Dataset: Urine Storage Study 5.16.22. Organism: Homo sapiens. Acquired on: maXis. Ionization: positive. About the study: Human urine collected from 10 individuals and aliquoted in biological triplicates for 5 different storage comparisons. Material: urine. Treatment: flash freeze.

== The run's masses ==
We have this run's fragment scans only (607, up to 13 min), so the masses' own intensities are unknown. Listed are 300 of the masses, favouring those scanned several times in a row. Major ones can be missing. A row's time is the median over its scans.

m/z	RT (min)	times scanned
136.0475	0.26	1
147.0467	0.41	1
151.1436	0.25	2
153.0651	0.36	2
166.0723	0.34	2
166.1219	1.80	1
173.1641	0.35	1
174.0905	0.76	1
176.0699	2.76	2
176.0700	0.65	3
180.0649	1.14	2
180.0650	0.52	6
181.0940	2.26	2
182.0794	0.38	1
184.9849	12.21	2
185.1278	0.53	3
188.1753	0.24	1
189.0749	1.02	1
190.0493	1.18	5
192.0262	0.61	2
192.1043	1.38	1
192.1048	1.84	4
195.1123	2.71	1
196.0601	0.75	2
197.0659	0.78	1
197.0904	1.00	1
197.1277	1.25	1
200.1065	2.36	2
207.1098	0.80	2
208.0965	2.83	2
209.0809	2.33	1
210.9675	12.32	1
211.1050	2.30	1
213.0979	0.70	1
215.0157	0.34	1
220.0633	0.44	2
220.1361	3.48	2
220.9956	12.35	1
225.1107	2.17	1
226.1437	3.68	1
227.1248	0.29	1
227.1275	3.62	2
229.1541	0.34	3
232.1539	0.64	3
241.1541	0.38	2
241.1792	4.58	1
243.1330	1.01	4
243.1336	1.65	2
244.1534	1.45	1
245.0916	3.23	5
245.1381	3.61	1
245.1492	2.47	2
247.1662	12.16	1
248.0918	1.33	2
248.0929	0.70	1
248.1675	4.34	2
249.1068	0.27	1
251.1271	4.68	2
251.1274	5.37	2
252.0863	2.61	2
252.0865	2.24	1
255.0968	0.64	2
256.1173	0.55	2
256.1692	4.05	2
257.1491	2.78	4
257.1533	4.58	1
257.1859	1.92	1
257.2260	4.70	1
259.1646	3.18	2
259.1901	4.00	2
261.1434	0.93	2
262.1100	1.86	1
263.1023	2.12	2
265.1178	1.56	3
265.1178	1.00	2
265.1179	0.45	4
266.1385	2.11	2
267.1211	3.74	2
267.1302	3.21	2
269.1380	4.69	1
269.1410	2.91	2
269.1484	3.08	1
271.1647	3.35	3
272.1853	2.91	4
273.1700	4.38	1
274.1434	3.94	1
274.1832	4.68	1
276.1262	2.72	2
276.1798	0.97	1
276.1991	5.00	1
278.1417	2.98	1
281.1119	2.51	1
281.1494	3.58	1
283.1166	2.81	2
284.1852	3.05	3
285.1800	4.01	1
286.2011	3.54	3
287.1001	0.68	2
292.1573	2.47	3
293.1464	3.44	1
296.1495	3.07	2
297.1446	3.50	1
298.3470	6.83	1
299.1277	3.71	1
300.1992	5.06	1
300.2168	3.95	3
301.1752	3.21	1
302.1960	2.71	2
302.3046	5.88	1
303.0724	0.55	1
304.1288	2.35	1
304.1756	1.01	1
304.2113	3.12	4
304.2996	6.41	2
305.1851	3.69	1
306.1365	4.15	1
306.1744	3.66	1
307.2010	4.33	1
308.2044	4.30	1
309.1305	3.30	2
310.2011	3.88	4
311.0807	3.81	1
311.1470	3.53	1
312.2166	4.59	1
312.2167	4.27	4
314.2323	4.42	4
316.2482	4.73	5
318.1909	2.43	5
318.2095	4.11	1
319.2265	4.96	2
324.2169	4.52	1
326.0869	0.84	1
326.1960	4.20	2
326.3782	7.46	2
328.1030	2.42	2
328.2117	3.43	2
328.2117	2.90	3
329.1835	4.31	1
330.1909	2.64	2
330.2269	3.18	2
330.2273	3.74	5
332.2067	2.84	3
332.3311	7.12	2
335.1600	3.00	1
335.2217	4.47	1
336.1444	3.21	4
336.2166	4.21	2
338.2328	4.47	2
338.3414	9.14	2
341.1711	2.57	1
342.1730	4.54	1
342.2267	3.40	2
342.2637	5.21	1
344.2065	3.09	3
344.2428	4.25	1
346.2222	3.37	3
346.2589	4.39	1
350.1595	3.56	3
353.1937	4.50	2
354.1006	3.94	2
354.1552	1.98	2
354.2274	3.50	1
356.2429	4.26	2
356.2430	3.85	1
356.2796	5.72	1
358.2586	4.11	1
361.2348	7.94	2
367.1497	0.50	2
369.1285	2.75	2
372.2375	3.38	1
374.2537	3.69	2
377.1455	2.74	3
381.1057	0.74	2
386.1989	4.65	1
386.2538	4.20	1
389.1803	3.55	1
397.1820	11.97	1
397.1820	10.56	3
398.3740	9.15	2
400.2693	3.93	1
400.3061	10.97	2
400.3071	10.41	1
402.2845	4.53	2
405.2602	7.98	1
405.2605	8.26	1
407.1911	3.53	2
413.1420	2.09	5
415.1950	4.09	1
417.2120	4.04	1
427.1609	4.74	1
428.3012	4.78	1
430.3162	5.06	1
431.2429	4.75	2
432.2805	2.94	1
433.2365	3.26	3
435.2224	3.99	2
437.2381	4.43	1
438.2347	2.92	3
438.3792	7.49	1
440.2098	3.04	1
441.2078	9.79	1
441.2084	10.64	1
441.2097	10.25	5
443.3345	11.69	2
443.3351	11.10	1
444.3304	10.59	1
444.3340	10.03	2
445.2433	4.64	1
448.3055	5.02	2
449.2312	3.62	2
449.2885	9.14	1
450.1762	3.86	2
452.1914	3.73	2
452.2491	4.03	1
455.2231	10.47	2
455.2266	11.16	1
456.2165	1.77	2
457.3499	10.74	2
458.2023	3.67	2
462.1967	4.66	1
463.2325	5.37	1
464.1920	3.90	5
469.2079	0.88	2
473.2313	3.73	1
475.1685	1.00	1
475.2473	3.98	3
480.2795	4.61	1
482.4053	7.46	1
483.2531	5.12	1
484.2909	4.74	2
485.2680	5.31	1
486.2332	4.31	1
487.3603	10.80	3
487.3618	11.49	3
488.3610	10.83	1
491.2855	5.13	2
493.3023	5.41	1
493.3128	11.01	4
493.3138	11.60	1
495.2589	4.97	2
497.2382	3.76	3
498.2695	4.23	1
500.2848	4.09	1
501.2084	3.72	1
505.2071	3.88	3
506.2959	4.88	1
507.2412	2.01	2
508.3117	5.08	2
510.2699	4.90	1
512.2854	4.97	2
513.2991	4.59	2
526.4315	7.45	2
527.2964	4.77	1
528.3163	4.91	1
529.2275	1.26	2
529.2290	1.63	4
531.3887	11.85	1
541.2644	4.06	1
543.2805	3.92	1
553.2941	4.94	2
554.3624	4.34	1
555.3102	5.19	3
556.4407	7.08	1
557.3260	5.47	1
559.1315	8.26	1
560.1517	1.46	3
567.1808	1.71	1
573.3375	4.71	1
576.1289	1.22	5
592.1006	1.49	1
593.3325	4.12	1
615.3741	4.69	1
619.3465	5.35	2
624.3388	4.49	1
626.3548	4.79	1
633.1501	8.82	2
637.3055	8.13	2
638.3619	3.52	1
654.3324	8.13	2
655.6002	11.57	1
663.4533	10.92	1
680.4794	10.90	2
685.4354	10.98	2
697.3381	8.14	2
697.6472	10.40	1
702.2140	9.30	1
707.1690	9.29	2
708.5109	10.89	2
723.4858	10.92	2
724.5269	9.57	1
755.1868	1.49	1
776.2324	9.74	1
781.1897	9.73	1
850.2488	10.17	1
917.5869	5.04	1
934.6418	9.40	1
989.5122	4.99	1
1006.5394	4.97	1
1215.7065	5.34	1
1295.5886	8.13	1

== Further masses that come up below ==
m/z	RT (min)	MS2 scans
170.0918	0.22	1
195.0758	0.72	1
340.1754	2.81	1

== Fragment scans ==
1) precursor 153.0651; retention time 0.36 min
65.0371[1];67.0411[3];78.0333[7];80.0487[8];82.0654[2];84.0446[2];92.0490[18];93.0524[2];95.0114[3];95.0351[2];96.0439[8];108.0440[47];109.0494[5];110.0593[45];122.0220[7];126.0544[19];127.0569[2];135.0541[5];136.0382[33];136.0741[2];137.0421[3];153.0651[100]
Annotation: Level 3: C7H8N2O2 | [M+H]+ | N1-Methyl-2-pyridone-5-carboxamide or isomer | Cn1cc(C(=N)O)ccc1=O.
Peak formulas, by exact mass: 78.0333 C5H4N+ (C2H5NO2 lost) | 80.0487 C5H6N+ (C2H3NO2 lost) | 82.0654 C5H8N+ (C2HNO2 lost) | 84.0446 C4H6NO+ (C3H3NO lost) | 92.0490 C6H6N+ (CH3NO2 lost) | 108.0440 C6H6NO+ (CH3NO lost) | 110.0593 C6H8NO+ (HNCO lost) | 122.0220 C6H4NO2+ (CH5N lost) | 135.0541 C7H7N2O+ (H2O lost) | 136.0382 C7H6NO2+ (NH3 lost)

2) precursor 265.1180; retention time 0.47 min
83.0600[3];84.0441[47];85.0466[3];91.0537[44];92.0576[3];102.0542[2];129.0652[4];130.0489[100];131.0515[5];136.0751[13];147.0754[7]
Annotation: [M+H]+ of Phenylacetylglutamine (C13H16N2O4); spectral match. O=C(Cc1ccccc1)NC(CCC(N)=O)C(=O)O.
Peak formulas, by exact mass: 83.0600 C4H7N2+ | 84.0441 C4H6NO+ | 91.0537 C7H7+ benzyl/tropylium | 102.0542 C4H8NO2+ | 129.0652 C5H9N2O2+ | 130.0489 C5H8NO3+ | 136.0751 C8H10NO+ | 147.0754 C5H11N2O3+

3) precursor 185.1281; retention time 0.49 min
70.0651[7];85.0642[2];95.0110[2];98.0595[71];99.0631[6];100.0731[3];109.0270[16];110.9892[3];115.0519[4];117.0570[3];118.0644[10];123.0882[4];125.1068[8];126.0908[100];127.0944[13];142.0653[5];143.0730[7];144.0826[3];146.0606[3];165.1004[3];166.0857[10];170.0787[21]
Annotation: Likely N-[3-(2-oxopyrrolidin-1-yl)propyl]acetamide, CC(=O)NCCCN1CCCC1=O (C9H16N2O2, [M+H]+).
Peak formulas, by exact mass: 70.0651 C4H8N+ pyrrolinium (proline/pyrrolidine immonium) | 98.0595 C5H8NO+ (C4H9NO lost) | 118.0644 C8H8N+ | 125.1068 C7H13N2+ (C2H4O2 lost) | 126.0908 C7H12NO+ (C2H5NO lost)
Candidates for C9H16N2O2 [M+H]+, with the chance of each: N-[3-(2-oxopyrrolidin-1-yl)propyl]acetamide, CC(=O)NCCCN1CCCC1=O, p=0.77 | not listed, p=0.23

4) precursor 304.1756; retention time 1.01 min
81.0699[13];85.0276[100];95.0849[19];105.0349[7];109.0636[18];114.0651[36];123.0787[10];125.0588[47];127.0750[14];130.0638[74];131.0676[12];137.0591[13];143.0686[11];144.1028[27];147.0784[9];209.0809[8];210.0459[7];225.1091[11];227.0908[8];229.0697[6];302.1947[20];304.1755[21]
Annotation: Likely the lipid CAR 7:1;O2 (C14H25NO6, [M+H]+).
Peak formulas, by exact mass: 81.0699 C6H9+ | 85.0276 C4H5O2+ | 95.0849 C7H11+ | 109.0636 C7H9O+ | 125.0588 C7H9O2+ | 127.0750 C7H11O2+ | 130.0638 C9H8N+ | 137.0591 C8H9O2+ | 143.0686 C7H11O3+ | 209.0809 C11H13O4+ | 227.0908 C11H15O5+ | 304.1755 C14H26NO6+ precursor

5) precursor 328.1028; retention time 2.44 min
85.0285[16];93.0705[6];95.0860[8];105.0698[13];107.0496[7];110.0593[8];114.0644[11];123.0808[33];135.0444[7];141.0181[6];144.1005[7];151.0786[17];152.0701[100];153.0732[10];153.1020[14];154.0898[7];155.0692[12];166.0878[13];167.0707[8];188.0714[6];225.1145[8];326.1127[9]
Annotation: [M+H]+ of C14H17NO8; probably Acetaminophen glucuronide, CC(=O)Nc1ccc(OC2OC(C(=O)O)C(O)C(O)C2O)cc1 or a near isomer.
Peak formulas, by exact mass: 85.0285 C4H5O2+ | 105.0698 C8H9+ | 110.0593 C6H8NO+ | 141.0181 C6H5O4+ | 144.1005 C7H14NO2+ | 152.0701 C8H10NO2+ | 155.0692 C8H11O3+
Candidates for C14H17NO8 [M+H]+, with the chance of each: Acetaminophen glucuronide, CC(=O)Nc1ccc(OC2OC(C(=O)O)C(O)C(O)C2O)cc1, p=0.36 | CC(=O)Nc1ccccc1OC1OC(C(=O)O)C(O)C(O)C1O, p=0.03 | not listed, p=0.61

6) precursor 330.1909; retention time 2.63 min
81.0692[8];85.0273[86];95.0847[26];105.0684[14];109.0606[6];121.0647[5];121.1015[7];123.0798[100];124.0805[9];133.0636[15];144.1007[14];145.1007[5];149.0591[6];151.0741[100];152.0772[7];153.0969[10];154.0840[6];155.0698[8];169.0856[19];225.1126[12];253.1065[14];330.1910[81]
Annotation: Level 3: CAR 9:2;O2 | C16H27NO6 | [M+H]+.
Peak formulas, by exact mass: 81.0692 C6H9+ | 85.0273 C4H5O2+ | 95.0847 C7H11+ | 105.0684 C8H9+ | 121.0647 C8H9O+ | 123.0798 C8H11O+ | 133.0636 C9H9O+ | 144.1007 C7H14NO2+ | 145.1007 C11H13+ | 149.0591 C9H9O2+ | 151.0741 C9H11O2+ | 155.0698 C8H11O3+ | 169.0856 C9H13O3+ | 225.1126 C15H15NO+• | 253.1065 C13H17O5+ | 330.1910 C16H28NO6+ precursor

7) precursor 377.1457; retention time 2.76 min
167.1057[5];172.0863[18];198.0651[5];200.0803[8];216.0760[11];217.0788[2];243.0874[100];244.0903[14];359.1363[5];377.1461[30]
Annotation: [M+H]+ of C17H20N4O6. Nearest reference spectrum Riboflavin, O=c1[nH]c(=O)nc2n(CC(O)C(O)C(O)CO)c3cc(C)c(C)cc3nc1-2; the fit is partial, so an isomer is as likely.
Peak formulas, by exact mass: 172.0863 C10H10N3+ | 198.0651 C11H8N3O+ | 200.0803 C11H10N3O+ | 216.0760 C11H10N3O2+ | 377.1461 C17H21N4O6+ precursor

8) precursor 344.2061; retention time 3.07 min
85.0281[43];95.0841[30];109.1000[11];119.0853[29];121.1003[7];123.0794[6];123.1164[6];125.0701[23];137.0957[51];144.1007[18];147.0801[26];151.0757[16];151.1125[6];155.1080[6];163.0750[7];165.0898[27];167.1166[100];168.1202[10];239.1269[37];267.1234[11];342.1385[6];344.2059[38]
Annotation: Lipid: CAR 10:2;O2 (C17H29NO6, [M+H]+). Only the carbons, unsaturation and extra oxygens of the chain are known.
Peak formulas, by exact mass: 85.0281 C4H5O2+ | 95.0841 C7H11+ | 109.1000 C8H13+ | 119.0853 C9H11+ | 121.1003 C9H13+ | 123.0794 C8H11O+ | 123.1164 C9H15+ | 137.0957 C9H13O+ | 144.1007 C7H14NO2+ | 147.0801 C10H11O+ | 163.0750 C10H11O2+ | 165.0898 C10H13O2+ | 239.1269 C13H19O4+

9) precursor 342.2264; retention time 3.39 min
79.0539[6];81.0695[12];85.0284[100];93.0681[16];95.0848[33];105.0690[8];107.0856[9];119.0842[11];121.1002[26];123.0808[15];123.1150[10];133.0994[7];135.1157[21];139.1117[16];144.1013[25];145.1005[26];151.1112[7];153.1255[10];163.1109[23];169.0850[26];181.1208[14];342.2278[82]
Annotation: Level 3: CAR 11:2;O | C18H31NO5 | [M+H]+.
Peak formulas, by exact mass: 79.0539 C6H7+ | 81.0695 C6H9+ | 85.0284 C4H5O2+ | 95.0848 C7H11+ | 105.0690 C8H9+ | 107.0856 C8H11+ | 119.0842 C9H11+ | 121.1002 C9H13+ | 135.1157 C10H15+ | 139.1117 C9H15O+ | 144.1013 C7H14NO2+ | 145.1005 C11H13+ | 151.1112 C10H15O+ | 153.1255 C10H17O+ | 163.1109 C11H15O+ | 169.0850 C9H13O3+ | 181.1208 C11H17O2+

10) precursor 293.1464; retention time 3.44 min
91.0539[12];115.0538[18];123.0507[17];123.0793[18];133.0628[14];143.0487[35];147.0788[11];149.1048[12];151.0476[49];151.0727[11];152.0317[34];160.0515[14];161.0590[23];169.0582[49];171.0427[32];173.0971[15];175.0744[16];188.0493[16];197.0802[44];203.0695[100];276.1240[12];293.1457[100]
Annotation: Likely the lipid FA 8:1 amide of glutamine (C13H22N2O4, [M+Na]+).
Peak formulas, by exact mass: 91.0539 C7H7+ | 115.0538 C9H7+ | 123.0793 C8H11O+ | 143.0487 C10H7O+ | 147.0788 C10H11O+ | 149.1048 C7H14N2Na+ | 151.0476 C5H8N2NaO2+ | 151.0727 C7H12NaO2+ | 152.0317 C5H7NNaO3+ | 160.0515 C10H8O2+• | 161.0590 C10H9O2+ | 169.0582 C5H10N2NaO3+ | 175.0744 C11H11O2+ | 197.0802 C10H13O4+ (C3H9N2Na lost) | 293.1457 C13H22N2NaO4+ precursor

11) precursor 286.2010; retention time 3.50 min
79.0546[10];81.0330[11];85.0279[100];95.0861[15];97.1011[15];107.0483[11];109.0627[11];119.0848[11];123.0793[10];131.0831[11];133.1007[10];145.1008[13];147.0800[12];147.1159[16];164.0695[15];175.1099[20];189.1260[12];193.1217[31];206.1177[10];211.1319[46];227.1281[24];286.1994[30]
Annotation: [M+H]+ of CAR 8:1, C15H27NO4 (rule-based lipid annotation). The chain is known only by its carbons and double bonds.
Peak formulas, by exact mass: 79.0546 C6H7+ | 81.0330 C5H5O+ | 85.0279 C4H5O2+ | 97.1011 C7H13+ | 107.0483 C7H7O+ | 119.0848 C9H11+ | 123.0793 C8H11O+ | 133.1007 C10H13+ | 145.1008 C11H13+ | 147.0800 C10H11O+ | 147.1159 C11H15+ | 175.1099 C12H15O+ | 189.1260 C13H17O+ | 193.1217 C12H17O2+ | 206.1177 C12H16NO2+ | 211.1319 C12H19O3+ (C3H9NO lost) | 286.1994 C15H28NO4+ precursor

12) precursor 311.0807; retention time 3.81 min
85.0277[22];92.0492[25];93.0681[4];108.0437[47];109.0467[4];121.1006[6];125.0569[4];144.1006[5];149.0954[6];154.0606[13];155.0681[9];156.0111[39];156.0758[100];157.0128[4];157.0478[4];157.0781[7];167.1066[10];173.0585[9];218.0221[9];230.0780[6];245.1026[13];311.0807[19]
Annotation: Likely Sulfadimethoxine, COc1cc(NS(=O)(=O)c2ccc(N)cc2)nc(OC)n1 (C12H14N4O4S, [M+H]+).
Peak formulas, by exact mass: 85.0277 C4H5O2+ | 92.0492 C6H6N+ | 108.0437 C6H6NO+ | 121.1006 C9H13+ | 149.0954 C10H13O+ | 154.0606 C6H8N3O2+ | 156.0111 C6H6NO2S+ | 156.0758 C6H10N3O2+ | 167.1066 C10H15O2+ | 218.0221 C6H8N3O4S+ (C6H7N lost) | 245.1026 C12H13N4O2+ (H2O2S lost) | 311.0807 C12H15N4O4S+ precursor
Candidates for C12H14N4O4S [M+H]+, with the chance of each: Sulfadimethoxine, COc1cc(NS(=O)(=O)c2ccc(N)cc2)nc(OC)n1, p=0.76 | sulphamoprine, COc1cc(OC)nc(NS(=O)(=O)c2ccc(N)cc2)n1, p=0.09 | Sulfadoxine, COc1ncnc(NS(=O)(=O)c2ccc(N)cc2)c1OC, p=0.05 | not listed, p=0.10

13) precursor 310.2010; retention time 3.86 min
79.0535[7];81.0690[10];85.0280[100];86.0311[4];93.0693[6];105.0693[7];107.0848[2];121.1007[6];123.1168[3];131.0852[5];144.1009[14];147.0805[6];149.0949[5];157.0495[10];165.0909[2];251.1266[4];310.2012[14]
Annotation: Fragments are those of a acylcarnitine. Mass fits CAR 10:3, C17H27NO4, as [M+H]+.
Peak formulas, by exact mass: 79.0535 C6H7+ | 81.0690 C6H9+ | 85.0280 C4H5O2+ | 93.0693 C7H9+ | 105.0693 C8H9+ | 121.1007 C9H13+ | 131.0852 C10H11+ | 144.1009 C7H14NO2+ | 147.0805 C10H11O+ | 149.0949 C10H13O+ | 157.0495 C7H9O4+ | 251.1266 C14H19O4+ (C3H9N lost) | 310.2012 C17H28NO4+ precursor

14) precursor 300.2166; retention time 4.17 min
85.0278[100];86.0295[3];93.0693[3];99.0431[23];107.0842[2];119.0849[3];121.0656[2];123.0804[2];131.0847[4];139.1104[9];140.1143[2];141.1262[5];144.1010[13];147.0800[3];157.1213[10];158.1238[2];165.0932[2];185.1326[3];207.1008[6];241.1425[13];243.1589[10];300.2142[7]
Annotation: CAR 9:1, C16H29NO4, [M+H]+; acylcarnitine by its class-specific fragments. Double-bond position and branching are not determined.
Peak formulas, by exact mass: 85.0278 C4H5O2+ | 99.0431 C5H7O2+ | 131.0847 C10H11+ | 139.1104 C9H15O+ | 141.1262 C9H17O+ | 144.1010 C7H14NO2+ | 157.1213 C9H17O2+ | 241.1425 C13H21O4+ (C3H9N lost) | 243.1589 C13H23O4+ (C3H7N lost) | 300.2142 C16H30NO4+ precursor

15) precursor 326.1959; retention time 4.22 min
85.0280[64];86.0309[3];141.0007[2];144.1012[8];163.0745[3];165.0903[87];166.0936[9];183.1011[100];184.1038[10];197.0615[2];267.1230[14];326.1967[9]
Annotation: CAR 10:3;O, C17H27NO5, [M+H]+; acylcarnitine by its class-specific fragments.
Peak formulas, by exact mass: 85.0280 C4H5O2+ | 144.1012 C7H14NO2+ | 165.0903 C10H13O2+ | 183.1011 C10H15O3+

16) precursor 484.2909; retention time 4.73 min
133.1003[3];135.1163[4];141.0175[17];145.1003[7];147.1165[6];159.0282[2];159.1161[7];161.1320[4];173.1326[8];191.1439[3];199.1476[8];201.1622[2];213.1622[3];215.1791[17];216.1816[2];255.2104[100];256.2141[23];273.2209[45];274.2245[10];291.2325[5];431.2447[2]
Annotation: [M+NH4]+ of C25H38O8; probably Androsterone glucuronide, CC12CCC3C(CCC4CC(OC5OC(C(=O)O)C(O)C(O)C5O)CCC43C)C1CCC2=O or a near isomer.
Peak formulas, by exact mass: 135.1163 C10H15+ | 141.0175 C6H5O4+ | 145.1003 C11H13+ | 147.1165 C11H15+ | 159.1161 C12H15+ | 161.1320 C12H17+ | 173.1326 C13H17+ | 199.1476 C15H19+ | 215.1791 C16H23+ | 255.2104 C19H27+ | 273.2209 C19H29O+

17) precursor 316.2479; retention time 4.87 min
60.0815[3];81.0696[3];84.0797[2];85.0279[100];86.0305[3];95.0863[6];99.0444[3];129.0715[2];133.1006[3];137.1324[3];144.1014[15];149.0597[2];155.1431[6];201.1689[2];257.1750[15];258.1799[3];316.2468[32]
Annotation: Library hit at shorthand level: CAR 10:0 | C17H33NO4 | [M+H]+. Branching and the place of the chain on the backbone are not determined.
Peak formulas, by exact mass: 81.0696 C6H9+ | 85.0279 C4H5O2+ | 144.1014 C7H14NO2+ | 155.1431 C10H19O+ | 316.2468 C17H34NO4+ precursor

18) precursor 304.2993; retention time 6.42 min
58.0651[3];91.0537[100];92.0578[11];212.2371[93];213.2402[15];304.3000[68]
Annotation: Benzododecinium, CCCCCCCCCCCC[N+](C)(C)Cc1ccccc1 or a close isomer (C21H38N, [M]+).
Peak formulas, by exact mass: 91.0537 C7H7+ | 212.2371 C14H30N+ (C7H8 lost) | 304.3000 C21H38N+ precursor

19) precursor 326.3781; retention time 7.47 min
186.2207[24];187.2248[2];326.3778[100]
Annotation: [M]+ of C22H48N; probably Didecyl-dimethylammonium, CCCCCCCCCC[N+](C)(C)CCCCCCCCCC or a near isomer. This scan alone may not settle the call.
Peak formulas, by exact mass: 186.2207 C12H28N+ | 326.3778 C22H48N+ precursor

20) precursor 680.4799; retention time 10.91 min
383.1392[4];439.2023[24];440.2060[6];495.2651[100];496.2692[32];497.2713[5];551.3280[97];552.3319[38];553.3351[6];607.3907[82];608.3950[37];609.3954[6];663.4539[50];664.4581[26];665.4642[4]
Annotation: Likely Tris(2,4-di-tert-butylphenyl)phosphate, CC(C)(C)c1ccc(OP(=O)(Oc2ccc(C(C)(C)C)cc2C(C)(C)C)Oc2ccc(C(C)(C)C)cc2C(C)(C)C)c(C(C)(C)C)c1 (C42H63O4P, [M+NH4]+). Likely class: Organic phosphoric acids and derivatives.
Peak formulas, by exact mass: 383.1392 C22H24O4P+ | 439.2023 C26H32O4P+ | 495.2651 C30H40O4P+ | 551.3280 C34H48O4P+ | 607.3907 C38H56O4P+ (C4H11N lost) | 663.4539 C42H64O4P+ (NH3 lost) | 664.4581 C42H65O4P+•
Candidates for C42H63O4P [M+NH4]+, with the chance of each: Tris(2,4-di-tert-butylphenyl)phosphate, CC(C)(C)c1ccc(OP(=O)(Oc2ccc(C(C)(C)C)cc2C(C)(C)C)Oc2ccc(C(C)(C)C)cc2C(C)(C)C)c(C(C)(C)C)c1, p=0.80 | not listed, p=0.20

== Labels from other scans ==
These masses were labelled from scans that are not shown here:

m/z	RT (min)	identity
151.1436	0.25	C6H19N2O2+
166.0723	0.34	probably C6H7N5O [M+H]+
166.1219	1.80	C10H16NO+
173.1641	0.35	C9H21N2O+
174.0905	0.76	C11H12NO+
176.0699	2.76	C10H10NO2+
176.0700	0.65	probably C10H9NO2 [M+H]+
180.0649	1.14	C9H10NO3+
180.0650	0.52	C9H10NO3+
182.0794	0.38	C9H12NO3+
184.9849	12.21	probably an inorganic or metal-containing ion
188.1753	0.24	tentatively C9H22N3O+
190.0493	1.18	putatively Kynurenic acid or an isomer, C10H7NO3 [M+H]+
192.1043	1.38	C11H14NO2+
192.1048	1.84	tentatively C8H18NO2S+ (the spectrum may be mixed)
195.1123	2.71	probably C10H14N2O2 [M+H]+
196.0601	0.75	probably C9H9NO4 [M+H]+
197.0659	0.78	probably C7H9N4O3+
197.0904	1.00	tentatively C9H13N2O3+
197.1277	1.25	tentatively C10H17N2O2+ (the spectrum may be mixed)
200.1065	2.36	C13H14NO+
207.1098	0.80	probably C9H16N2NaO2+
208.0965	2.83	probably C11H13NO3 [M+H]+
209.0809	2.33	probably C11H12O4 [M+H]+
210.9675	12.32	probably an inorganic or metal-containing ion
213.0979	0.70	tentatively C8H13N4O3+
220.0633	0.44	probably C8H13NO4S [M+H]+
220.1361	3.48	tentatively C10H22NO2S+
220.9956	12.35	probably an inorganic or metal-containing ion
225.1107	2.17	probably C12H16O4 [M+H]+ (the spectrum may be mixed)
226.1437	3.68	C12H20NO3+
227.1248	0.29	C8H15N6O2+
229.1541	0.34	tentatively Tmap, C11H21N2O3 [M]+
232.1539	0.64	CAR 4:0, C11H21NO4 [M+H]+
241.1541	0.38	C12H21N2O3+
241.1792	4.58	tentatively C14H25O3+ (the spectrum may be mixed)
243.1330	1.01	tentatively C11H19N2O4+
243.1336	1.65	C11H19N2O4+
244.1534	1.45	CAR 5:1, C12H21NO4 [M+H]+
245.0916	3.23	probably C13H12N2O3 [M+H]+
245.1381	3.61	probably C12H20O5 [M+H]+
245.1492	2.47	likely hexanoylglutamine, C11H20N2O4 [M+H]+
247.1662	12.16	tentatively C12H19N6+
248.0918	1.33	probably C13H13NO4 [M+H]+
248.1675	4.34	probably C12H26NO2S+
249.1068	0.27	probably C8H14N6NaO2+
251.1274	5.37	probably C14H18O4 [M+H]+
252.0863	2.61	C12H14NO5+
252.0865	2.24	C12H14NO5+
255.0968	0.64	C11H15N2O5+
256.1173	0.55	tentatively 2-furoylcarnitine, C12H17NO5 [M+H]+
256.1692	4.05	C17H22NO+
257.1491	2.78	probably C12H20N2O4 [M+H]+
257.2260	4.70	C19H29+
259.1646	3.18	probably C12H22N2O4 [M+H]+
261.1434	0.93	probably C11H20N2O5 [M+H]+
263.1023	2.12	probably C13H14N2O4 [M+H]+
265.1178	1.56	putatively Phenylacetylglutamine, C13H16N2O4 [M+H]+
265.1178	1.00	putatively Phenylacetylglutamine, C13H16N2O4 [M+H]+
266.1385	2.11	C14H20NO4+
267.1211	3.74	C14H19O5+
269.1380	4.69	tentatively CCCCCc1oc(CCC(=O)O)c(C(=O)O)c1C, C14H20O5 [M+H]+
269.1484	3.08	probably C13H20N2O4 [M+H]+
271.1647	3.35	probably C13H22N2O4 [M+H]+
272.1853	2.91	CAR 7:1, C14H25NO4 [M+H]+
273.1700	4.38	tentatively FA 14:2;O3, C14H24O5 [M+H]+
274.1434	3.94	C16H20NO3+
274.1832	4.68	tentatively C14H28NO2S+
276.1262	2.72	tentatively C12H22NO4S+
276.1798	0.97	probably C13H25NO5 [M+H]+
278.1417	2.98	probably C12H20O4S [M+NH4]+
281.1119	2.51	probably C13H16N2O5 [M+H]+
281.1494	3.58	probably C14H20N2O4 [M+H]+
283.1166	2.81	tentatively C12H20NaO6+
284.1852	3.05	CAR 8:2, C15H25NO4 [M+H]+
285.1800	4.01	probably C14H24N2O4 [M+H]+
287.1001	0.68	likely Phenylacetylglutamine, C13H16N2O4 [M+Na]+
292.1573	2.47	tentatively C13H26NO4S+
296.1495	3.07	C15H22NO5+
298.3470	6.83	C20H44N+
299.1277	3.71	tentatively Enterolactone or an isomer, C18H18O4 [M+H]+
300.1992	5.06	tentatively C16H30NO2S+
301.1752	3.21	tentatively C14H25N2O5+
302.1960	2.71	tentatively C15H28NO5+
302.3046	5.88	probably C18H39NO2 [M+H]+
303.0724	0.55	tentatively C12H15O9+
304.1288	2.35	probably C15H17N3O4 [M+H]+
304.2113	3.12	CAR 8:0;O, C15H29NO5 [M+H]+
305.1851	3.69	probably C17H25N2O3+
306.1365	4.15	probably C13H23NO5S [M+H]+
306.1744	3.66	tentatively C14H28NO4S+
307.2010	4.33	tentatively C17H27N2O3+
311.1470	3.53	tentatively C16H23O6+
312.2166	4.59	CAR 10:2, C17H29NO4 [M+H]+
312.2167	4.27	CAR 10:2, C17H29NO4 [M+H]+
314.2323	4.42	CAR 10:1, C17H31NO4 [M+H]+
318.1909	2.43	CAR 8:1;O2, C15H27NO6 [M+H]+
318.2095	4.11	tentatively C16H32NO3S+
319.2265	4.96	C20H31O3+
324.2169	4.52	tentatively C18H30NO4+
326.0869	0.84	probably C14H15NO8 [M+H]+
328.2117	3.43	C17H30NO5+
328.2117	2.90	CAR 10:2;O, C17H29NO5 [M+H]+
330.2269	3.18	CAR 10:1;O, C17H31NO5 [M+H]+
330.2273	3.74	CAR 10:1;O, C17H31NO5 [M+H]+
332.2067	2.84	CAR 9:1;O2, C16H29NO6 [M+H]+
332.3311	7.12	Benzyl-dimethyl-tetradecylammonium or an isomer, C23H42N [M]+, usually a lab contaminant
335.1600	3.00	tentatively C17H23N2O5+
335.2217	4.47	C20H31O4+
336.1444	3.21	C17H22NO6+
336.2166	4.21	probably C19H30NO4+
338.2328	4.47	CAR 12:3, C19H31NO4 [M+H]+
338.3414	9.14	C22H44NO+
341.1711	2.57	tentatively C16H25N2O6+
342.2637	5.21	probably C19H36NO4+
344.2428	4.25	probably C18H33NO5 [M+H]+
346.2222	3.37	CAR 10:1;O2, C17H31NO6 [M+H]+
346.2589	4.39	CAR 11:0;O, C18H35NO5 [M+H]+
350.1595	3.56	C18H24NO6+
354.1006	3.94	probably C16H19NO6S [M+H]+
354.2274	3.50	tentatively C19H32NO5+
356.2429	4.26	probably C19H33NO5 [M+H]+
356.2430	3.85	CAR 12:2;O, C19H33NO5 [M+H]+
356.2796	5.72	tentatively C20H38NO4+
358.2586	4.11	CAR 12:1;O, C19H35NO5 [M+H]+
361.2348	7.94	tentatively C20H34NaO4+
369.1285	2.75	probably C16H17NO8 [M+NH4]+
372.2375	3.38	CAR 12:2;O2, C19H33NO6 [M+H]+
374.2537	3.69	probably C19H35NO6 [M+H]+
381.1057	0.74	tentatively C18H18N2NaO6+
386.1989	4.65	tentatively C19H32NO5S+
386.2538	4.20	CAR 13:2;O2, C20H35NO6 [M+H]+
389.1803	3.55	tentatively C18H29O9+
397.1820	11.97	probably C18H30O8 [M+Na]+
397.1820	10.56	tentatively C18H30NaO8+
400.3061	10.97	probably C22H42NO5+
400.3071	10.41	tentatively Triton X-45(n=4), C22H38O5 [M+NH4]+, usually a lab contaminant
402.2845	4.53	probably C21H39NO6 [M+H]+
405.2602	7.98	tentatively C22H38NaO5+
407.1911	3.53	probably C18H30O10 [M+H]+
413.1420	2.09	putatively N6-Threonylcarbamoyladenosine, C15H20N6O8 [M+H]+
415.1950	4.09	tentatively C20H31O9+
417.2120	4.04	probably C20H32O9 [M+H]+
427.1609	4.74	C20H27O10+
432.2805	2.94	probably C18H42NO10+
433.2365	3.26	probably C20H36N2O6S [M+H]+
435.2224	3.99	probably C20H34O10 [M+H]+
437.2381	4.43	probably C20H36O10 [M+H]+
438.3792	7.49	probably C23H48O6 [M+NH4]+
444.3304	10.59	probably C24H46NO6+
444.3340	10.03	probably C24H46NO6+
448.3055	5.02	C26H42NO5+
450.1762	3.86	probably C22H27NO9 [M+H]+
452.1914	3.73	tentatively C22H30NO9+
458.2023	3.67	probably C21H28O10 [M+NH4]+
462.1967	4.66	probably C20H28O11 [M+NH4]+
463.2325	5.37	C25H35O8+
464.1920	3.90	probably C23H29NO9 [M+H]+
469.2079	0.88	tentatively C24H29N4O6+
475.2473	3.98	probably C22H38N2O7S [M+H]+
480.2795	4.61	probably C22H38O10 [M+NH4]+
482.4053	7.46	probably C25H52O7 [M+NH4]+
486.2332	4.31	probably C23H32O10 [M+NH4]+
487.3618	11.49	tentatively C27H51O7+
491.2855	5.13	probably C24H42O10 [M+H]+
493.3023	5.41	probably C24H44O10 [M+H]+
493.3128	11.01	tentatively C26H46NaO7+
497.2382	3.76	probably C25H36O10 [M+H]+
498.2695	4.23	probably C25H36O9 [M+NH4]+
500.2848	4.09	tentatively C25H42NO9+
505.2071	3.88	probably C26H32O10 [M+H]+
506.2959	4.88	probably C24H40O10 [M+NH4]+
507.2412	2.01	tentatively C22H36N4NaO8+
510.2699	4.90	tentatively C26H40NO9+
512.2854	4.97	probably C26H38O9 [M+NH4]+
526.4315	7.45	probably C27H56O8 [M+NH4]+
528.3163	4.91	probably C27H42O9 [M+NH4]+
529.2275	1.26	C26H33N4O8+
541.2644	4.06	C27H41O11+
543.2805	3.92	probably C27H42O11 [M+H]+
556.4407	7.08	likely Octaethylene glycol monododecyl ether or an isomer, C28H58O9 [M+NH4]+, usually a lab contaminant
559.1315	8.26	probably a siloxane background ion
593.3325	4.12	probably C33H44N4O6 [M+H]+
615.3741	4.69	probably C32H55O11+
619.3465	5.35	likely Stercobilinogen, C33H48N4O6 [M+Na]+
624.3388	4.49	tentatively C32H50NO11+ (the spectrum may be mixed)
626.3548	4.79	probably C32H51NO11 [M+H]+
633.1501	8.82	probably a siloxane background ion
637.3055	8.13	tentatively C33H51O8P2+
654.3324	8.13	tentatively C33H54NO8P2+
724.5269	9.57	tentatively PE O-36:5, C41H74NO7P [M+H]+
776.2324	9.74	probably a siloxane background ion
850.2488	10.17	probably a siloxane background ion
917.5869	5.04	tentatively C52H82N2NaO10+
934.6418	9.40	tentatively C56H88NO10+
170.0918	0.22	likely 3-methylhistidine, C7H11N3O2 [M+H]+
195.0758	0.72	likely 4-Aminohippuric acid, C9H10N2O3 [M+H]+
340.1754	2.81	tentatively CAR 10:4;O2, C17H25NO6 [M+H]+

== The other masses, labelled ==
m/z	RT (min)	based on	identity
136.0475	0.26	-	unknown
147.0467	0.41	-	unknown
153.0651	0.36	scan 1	tentatively N1-Methyl-2-pyridone-5-carboxamide or an isomer, C7H8N2O2 [M+H]+
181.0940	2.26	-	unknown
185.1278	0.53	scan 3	likely N-[3-(2-oxopyrrolidin-1-yl)propyl]acetamide, C9H16N2O2 [M+H]+
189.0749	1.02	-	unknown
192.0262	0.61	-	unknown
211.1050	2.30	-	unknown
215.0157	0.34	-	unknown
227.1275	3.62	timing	probably [M+H-H2O]+ of the molecule that gives 245.1381 (C12H20O5)
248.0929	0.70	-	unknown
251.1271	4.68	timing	probably [M+H-H2O]+ of the molecule that gives 269.1380 (tentatively CCCCCc1oc(CCC(=O)O)c(C(=O)O)c1C)
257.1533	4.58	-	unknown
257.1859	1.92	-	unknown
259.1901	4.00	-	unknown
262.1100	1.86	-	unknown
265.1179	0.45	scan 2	putatively Phenylacetylglutamine, C13H16N2O4 [M+H]+
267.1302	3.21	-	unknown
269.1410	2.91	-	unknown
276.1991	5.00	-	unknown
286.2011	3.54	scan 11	CAR 8:1, C15H27NO4 [M+H]+
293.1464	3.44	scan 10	likely FA 8:1 amide of glutamine, C13H22N2O4 [M+Na]+
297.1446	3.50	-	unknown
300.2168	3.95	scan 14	CAR 9:1, C16H29NO4 [M+H]+
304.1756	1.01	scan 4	likely CAR 7:1;O2, C14H25NO6 [M+H]+
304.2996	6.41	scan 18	Benzododecinium or an isomer, C21H38N [M]+, usually a lab contaminant
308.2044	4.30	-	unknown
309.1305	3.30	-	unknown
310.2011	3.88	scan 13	CAR 10:3, C17H27NO4 [M+H]+
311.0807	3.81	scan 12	likely Sulfadimethoxine, C12H14N4O4S [M+H]+, often an added standard
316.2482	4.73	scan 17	putatively CAR 10:0, C17H33NO4 [M+H]+
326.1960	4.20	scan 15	CAR 10:3;O, C17H27NO5 [M+H]+
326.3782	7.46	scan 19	likely Didecyl-dimethylammonium or an isomer, C22H48N [M]+, usually a lab contaminant
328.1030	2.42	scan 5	likely Acetaminophen glucuronide or an isomer, C14H17NO8 [M+H]+
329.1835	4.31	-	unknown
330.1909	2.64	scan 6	CAR 9:2;O2, C16H27NO6 [M+H]+
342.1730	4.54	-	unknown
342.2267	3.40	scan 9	CAR 11:2;O, C18H31NO5 [M+H]+
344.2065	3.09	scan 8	CAR 10:2;O2, C17H29NO6 [M+H]+
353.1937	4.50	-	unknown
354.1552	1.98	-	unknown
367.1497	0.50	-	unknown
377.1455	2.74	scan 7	tentatively Riboflavin or an isomer, C17H20N4O6 [M+H]+
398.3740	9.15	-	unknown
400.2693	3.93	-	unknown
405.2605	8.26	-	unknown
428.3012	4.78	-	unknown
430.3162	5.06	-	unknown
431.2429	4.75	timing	probably [M+H-2H2O]+ of the molecule that gives 484.2909 (likely Androsterone glucuronide or an isomer)
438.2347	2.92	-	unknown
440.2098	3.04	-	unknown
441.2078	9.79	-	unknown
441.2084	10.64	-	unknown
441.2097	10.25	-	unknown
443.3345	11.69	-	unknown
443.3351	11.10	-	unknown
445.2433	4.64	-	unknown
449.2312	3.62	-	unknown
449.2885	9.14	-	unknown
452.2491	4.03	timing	probably [M+NH4]+ of the molecule that gives 435.2224 (C20H34O10)
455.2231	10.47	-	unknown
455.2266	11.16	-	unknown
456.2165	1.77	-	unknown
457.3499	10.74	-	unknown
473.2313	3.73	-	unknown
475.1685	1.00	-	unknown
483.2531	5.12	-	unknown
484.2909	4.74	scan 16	likely Androsterone glucuronide or an isomer, C25H38O8 [M+NH4]+
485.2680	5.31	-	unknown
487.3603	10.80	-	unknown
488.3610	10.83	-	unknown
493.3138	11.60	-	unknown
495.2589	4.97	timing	probably [M+H]+ of the molecule that gives 512.2854 (C26H38O9)
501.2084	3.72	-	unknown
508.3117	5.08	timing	probably [M+NH4]+ of the molecule that gives 491.2855 (C24H42O10)
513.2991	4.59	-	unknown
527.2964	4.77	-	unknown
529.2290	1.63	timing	probably [2M+H]+ of the molecule that gives 265.1178 (putatively Phenylacetylglutamine)
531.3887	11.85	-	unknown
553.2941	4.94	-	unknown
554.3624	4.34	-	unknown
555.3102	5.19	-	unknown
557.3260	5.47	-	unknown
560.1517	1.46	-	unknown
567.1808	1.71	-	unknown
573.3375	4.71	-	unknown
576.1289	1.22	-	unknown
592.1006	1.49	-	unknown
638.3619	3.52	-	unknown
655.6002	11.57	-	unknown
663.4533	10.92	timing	probably [M+H]+ of the molecule that gives 680.4794 (likely Tris(2,4-di-tert-butylphenyl)phosphate), usually a lab contaminant
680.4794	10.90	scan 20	likely Tris(2,4-di-tert-butylphenyl)phosphate, C42H63O4P [M+NH4]+, usually a lab contaminant
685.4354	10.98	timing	probably [M+Na]+ of the molecule that gives 680.4794 (likely Tris(2,4-di-tert-butylphenyl)phosphate), usually a lab contaminant
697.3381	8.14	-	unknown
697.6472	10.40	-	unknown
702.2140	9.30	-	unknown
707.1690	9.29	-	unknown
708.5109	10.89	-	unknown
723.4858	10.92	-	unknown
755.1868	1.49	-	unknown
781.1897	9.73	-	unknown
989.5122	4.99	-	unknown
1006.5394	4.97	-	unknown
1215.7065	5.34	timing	probably [2M+Na]+ of the molecule that gives 619.3465 (likely Stercobilinogen)
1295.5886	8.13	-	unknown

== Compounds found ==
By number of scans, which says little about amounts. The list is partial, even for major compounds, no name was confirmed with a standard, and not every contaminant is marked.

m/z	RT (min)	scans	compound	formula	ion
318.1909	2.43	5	CAR 8:1;O2	C15H27NO6	[M+H]+
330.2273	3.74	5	CAR 10:1;O	C17H31NO5	[M+H]+
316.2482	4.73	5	putatively CAR 10:0	C17H33NO4	[M+H]+
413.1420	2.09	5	putatively N6-Threonylcarbamoyladenosine	C15H20N6O8	[M+H]+
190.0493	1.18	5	putatively Kynurenic acid or an isomer	C10H7NO3	[M+H]+
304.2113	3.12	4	CAR 8:0;O	C15H29NO5	[M+H]+
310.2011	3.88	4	CAR 10:3	C17H27NO4	[M+H]+
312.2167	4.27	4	CAR 10:2	C17H29NO4	[M+H]+
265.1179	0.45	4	putatively Phenylacetylglutamine	C13H16N2O4	[M+H]+
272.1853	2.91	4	CAR 7:1	C14H25NO4	[M+H]+
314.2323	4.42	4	CAR 10:1	C17H31NO4	[M+H]+
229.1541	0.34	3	tentatively Tmap	C11H21N2O3	[M]+
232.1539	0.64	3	CAR 4:0	C11H21NO4	[M+H]+
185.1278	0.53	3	likely N-[3-(2-oxopyrrolidin-1-yl)propyl]acetamide	C9H16N2O2	[M+H]+
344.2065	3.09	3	CAR 10:2;O2	C17H29NO6	[M+H]+
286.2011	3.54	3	CAR 8:1	C15H27NO4	[M+H]+
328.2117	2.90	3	CAR 10:2;O	C17H29NO5	[M+H]+
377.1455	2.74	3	tentatively Riboflavin or an isomer	C17H20N4O6	[M+H]+
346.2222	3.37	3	CAR 10:1;O2	C17H31NO6	[M+H]+
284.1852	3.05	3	CAR 8:2	C15H25NO4	[M+H]+
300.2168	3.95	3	CAR 9:1	C16H29NO4	[M+H]+
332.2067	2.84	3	CAR 9:1;O2	C16H29NO6	[M+H]+
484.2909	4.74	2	likely Androsterone glucuronide or an isomer	C25H38O8	[M+NH4]+
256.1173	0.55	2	tentatively 2-furoylcarnitine	C12H17NO5	[M+H]+
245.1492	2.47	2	likely hexanoylglutamine	C11H20N2O4	[M+H]+
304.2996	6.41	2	Benzododecinium or an isomer, usually a lab contaminant	C21H38N	[M]+
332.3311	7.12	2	Benzyl-dimethyl-tetradecylammonium or an isomer, usually a lab contaminant	C23H42N	[M]+
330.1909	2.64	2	CAR 9:2;O2	C16H27NO6	[M+H]+
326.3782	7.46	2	likely Didecyl-dimethylammonium or an isomer, usually a lab contaminant	C22H48N	[M]+
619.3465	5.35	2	likely Stercobilinogen	C33H48N4O6	[M+Na]+
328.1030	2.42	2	likely Acetaminophen glucuronide or an isomer	C14H17NO8	[M+H]+
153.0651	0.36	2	tentatively N1-Methyl-2-pyridone-5-carboxamide or an isomer	C7H8N2O2	[M+H]+
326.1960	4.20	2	CAR 10:3;O	C17H27NO5	[M+H]+
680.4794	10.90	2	likely Tris(2,4-di-tert-butylphenyl)phosphate, usually a lab contaminant	C42H63O4P	[M+NH4]+
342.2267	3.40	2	CAR 11:2;O	C18H31NO5	[M+H]+
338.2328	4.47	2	CAR 12:3	C19H31NO4	[M+H]+
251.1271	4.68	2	tentatively CCCCCc1oc(CCC(=O)O)c(C(=O)O)c1C	C14H20O5	probably [M+H-H2O]+
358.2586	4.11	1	CAR 12:1;O	C19H35NO5	[M+H]+
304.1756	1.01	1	likely CAR 7:1;O2	C14H25NO6	[M+H]+
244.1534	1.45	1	CAR 5:1	C12H21NO4	[M+H]+
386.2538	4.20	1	CAR 13:2;O2	C20H35NO6	[M+H]+
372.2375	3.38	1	CAR 12:2;O2	C19H33NO6	[M+H]+
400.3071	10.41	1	tentatively Triton X-45(n=4), usually a lab contaminant	C22H38O5	[M+NH4]+
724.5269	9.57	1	tentatively PE O-36:5	C41H74NO7P	[M+H]+
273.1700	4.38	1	tentatively FA 14:2;O3	C14H24O5	[M+H]+
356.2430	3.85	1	CAR 12:2;O	C19H33NO5	[M+H]+
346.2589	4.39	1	CAR 11:0;O	C18H35NO5	[M+H]+
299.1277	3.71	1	tentatively Enterolactone or an isomer	C18H18O4	[M+H]+
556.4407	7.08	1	likely Octaethylene glycol monododecyl ether or an isomer, usually a lab contaminant	C28H58O9	[M+NH4]+
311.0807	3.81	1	likely Sulfadimethoxine, often an added standard	C12H14N4O4S	[M+H]+
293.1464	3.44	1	likely FA 8:1 amide of glutamine	C13H22N2O4	[M+Na]+
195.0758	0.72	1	likely 4-Aminohippuric acid	C9H10N2O3	[M+H]+
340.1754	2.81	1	tentatively CAR 10:4;O2	C17H25NO6	[M+H]+
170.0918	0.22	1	likely 3-methylhistidine	C7H11N3O2	[M+H]+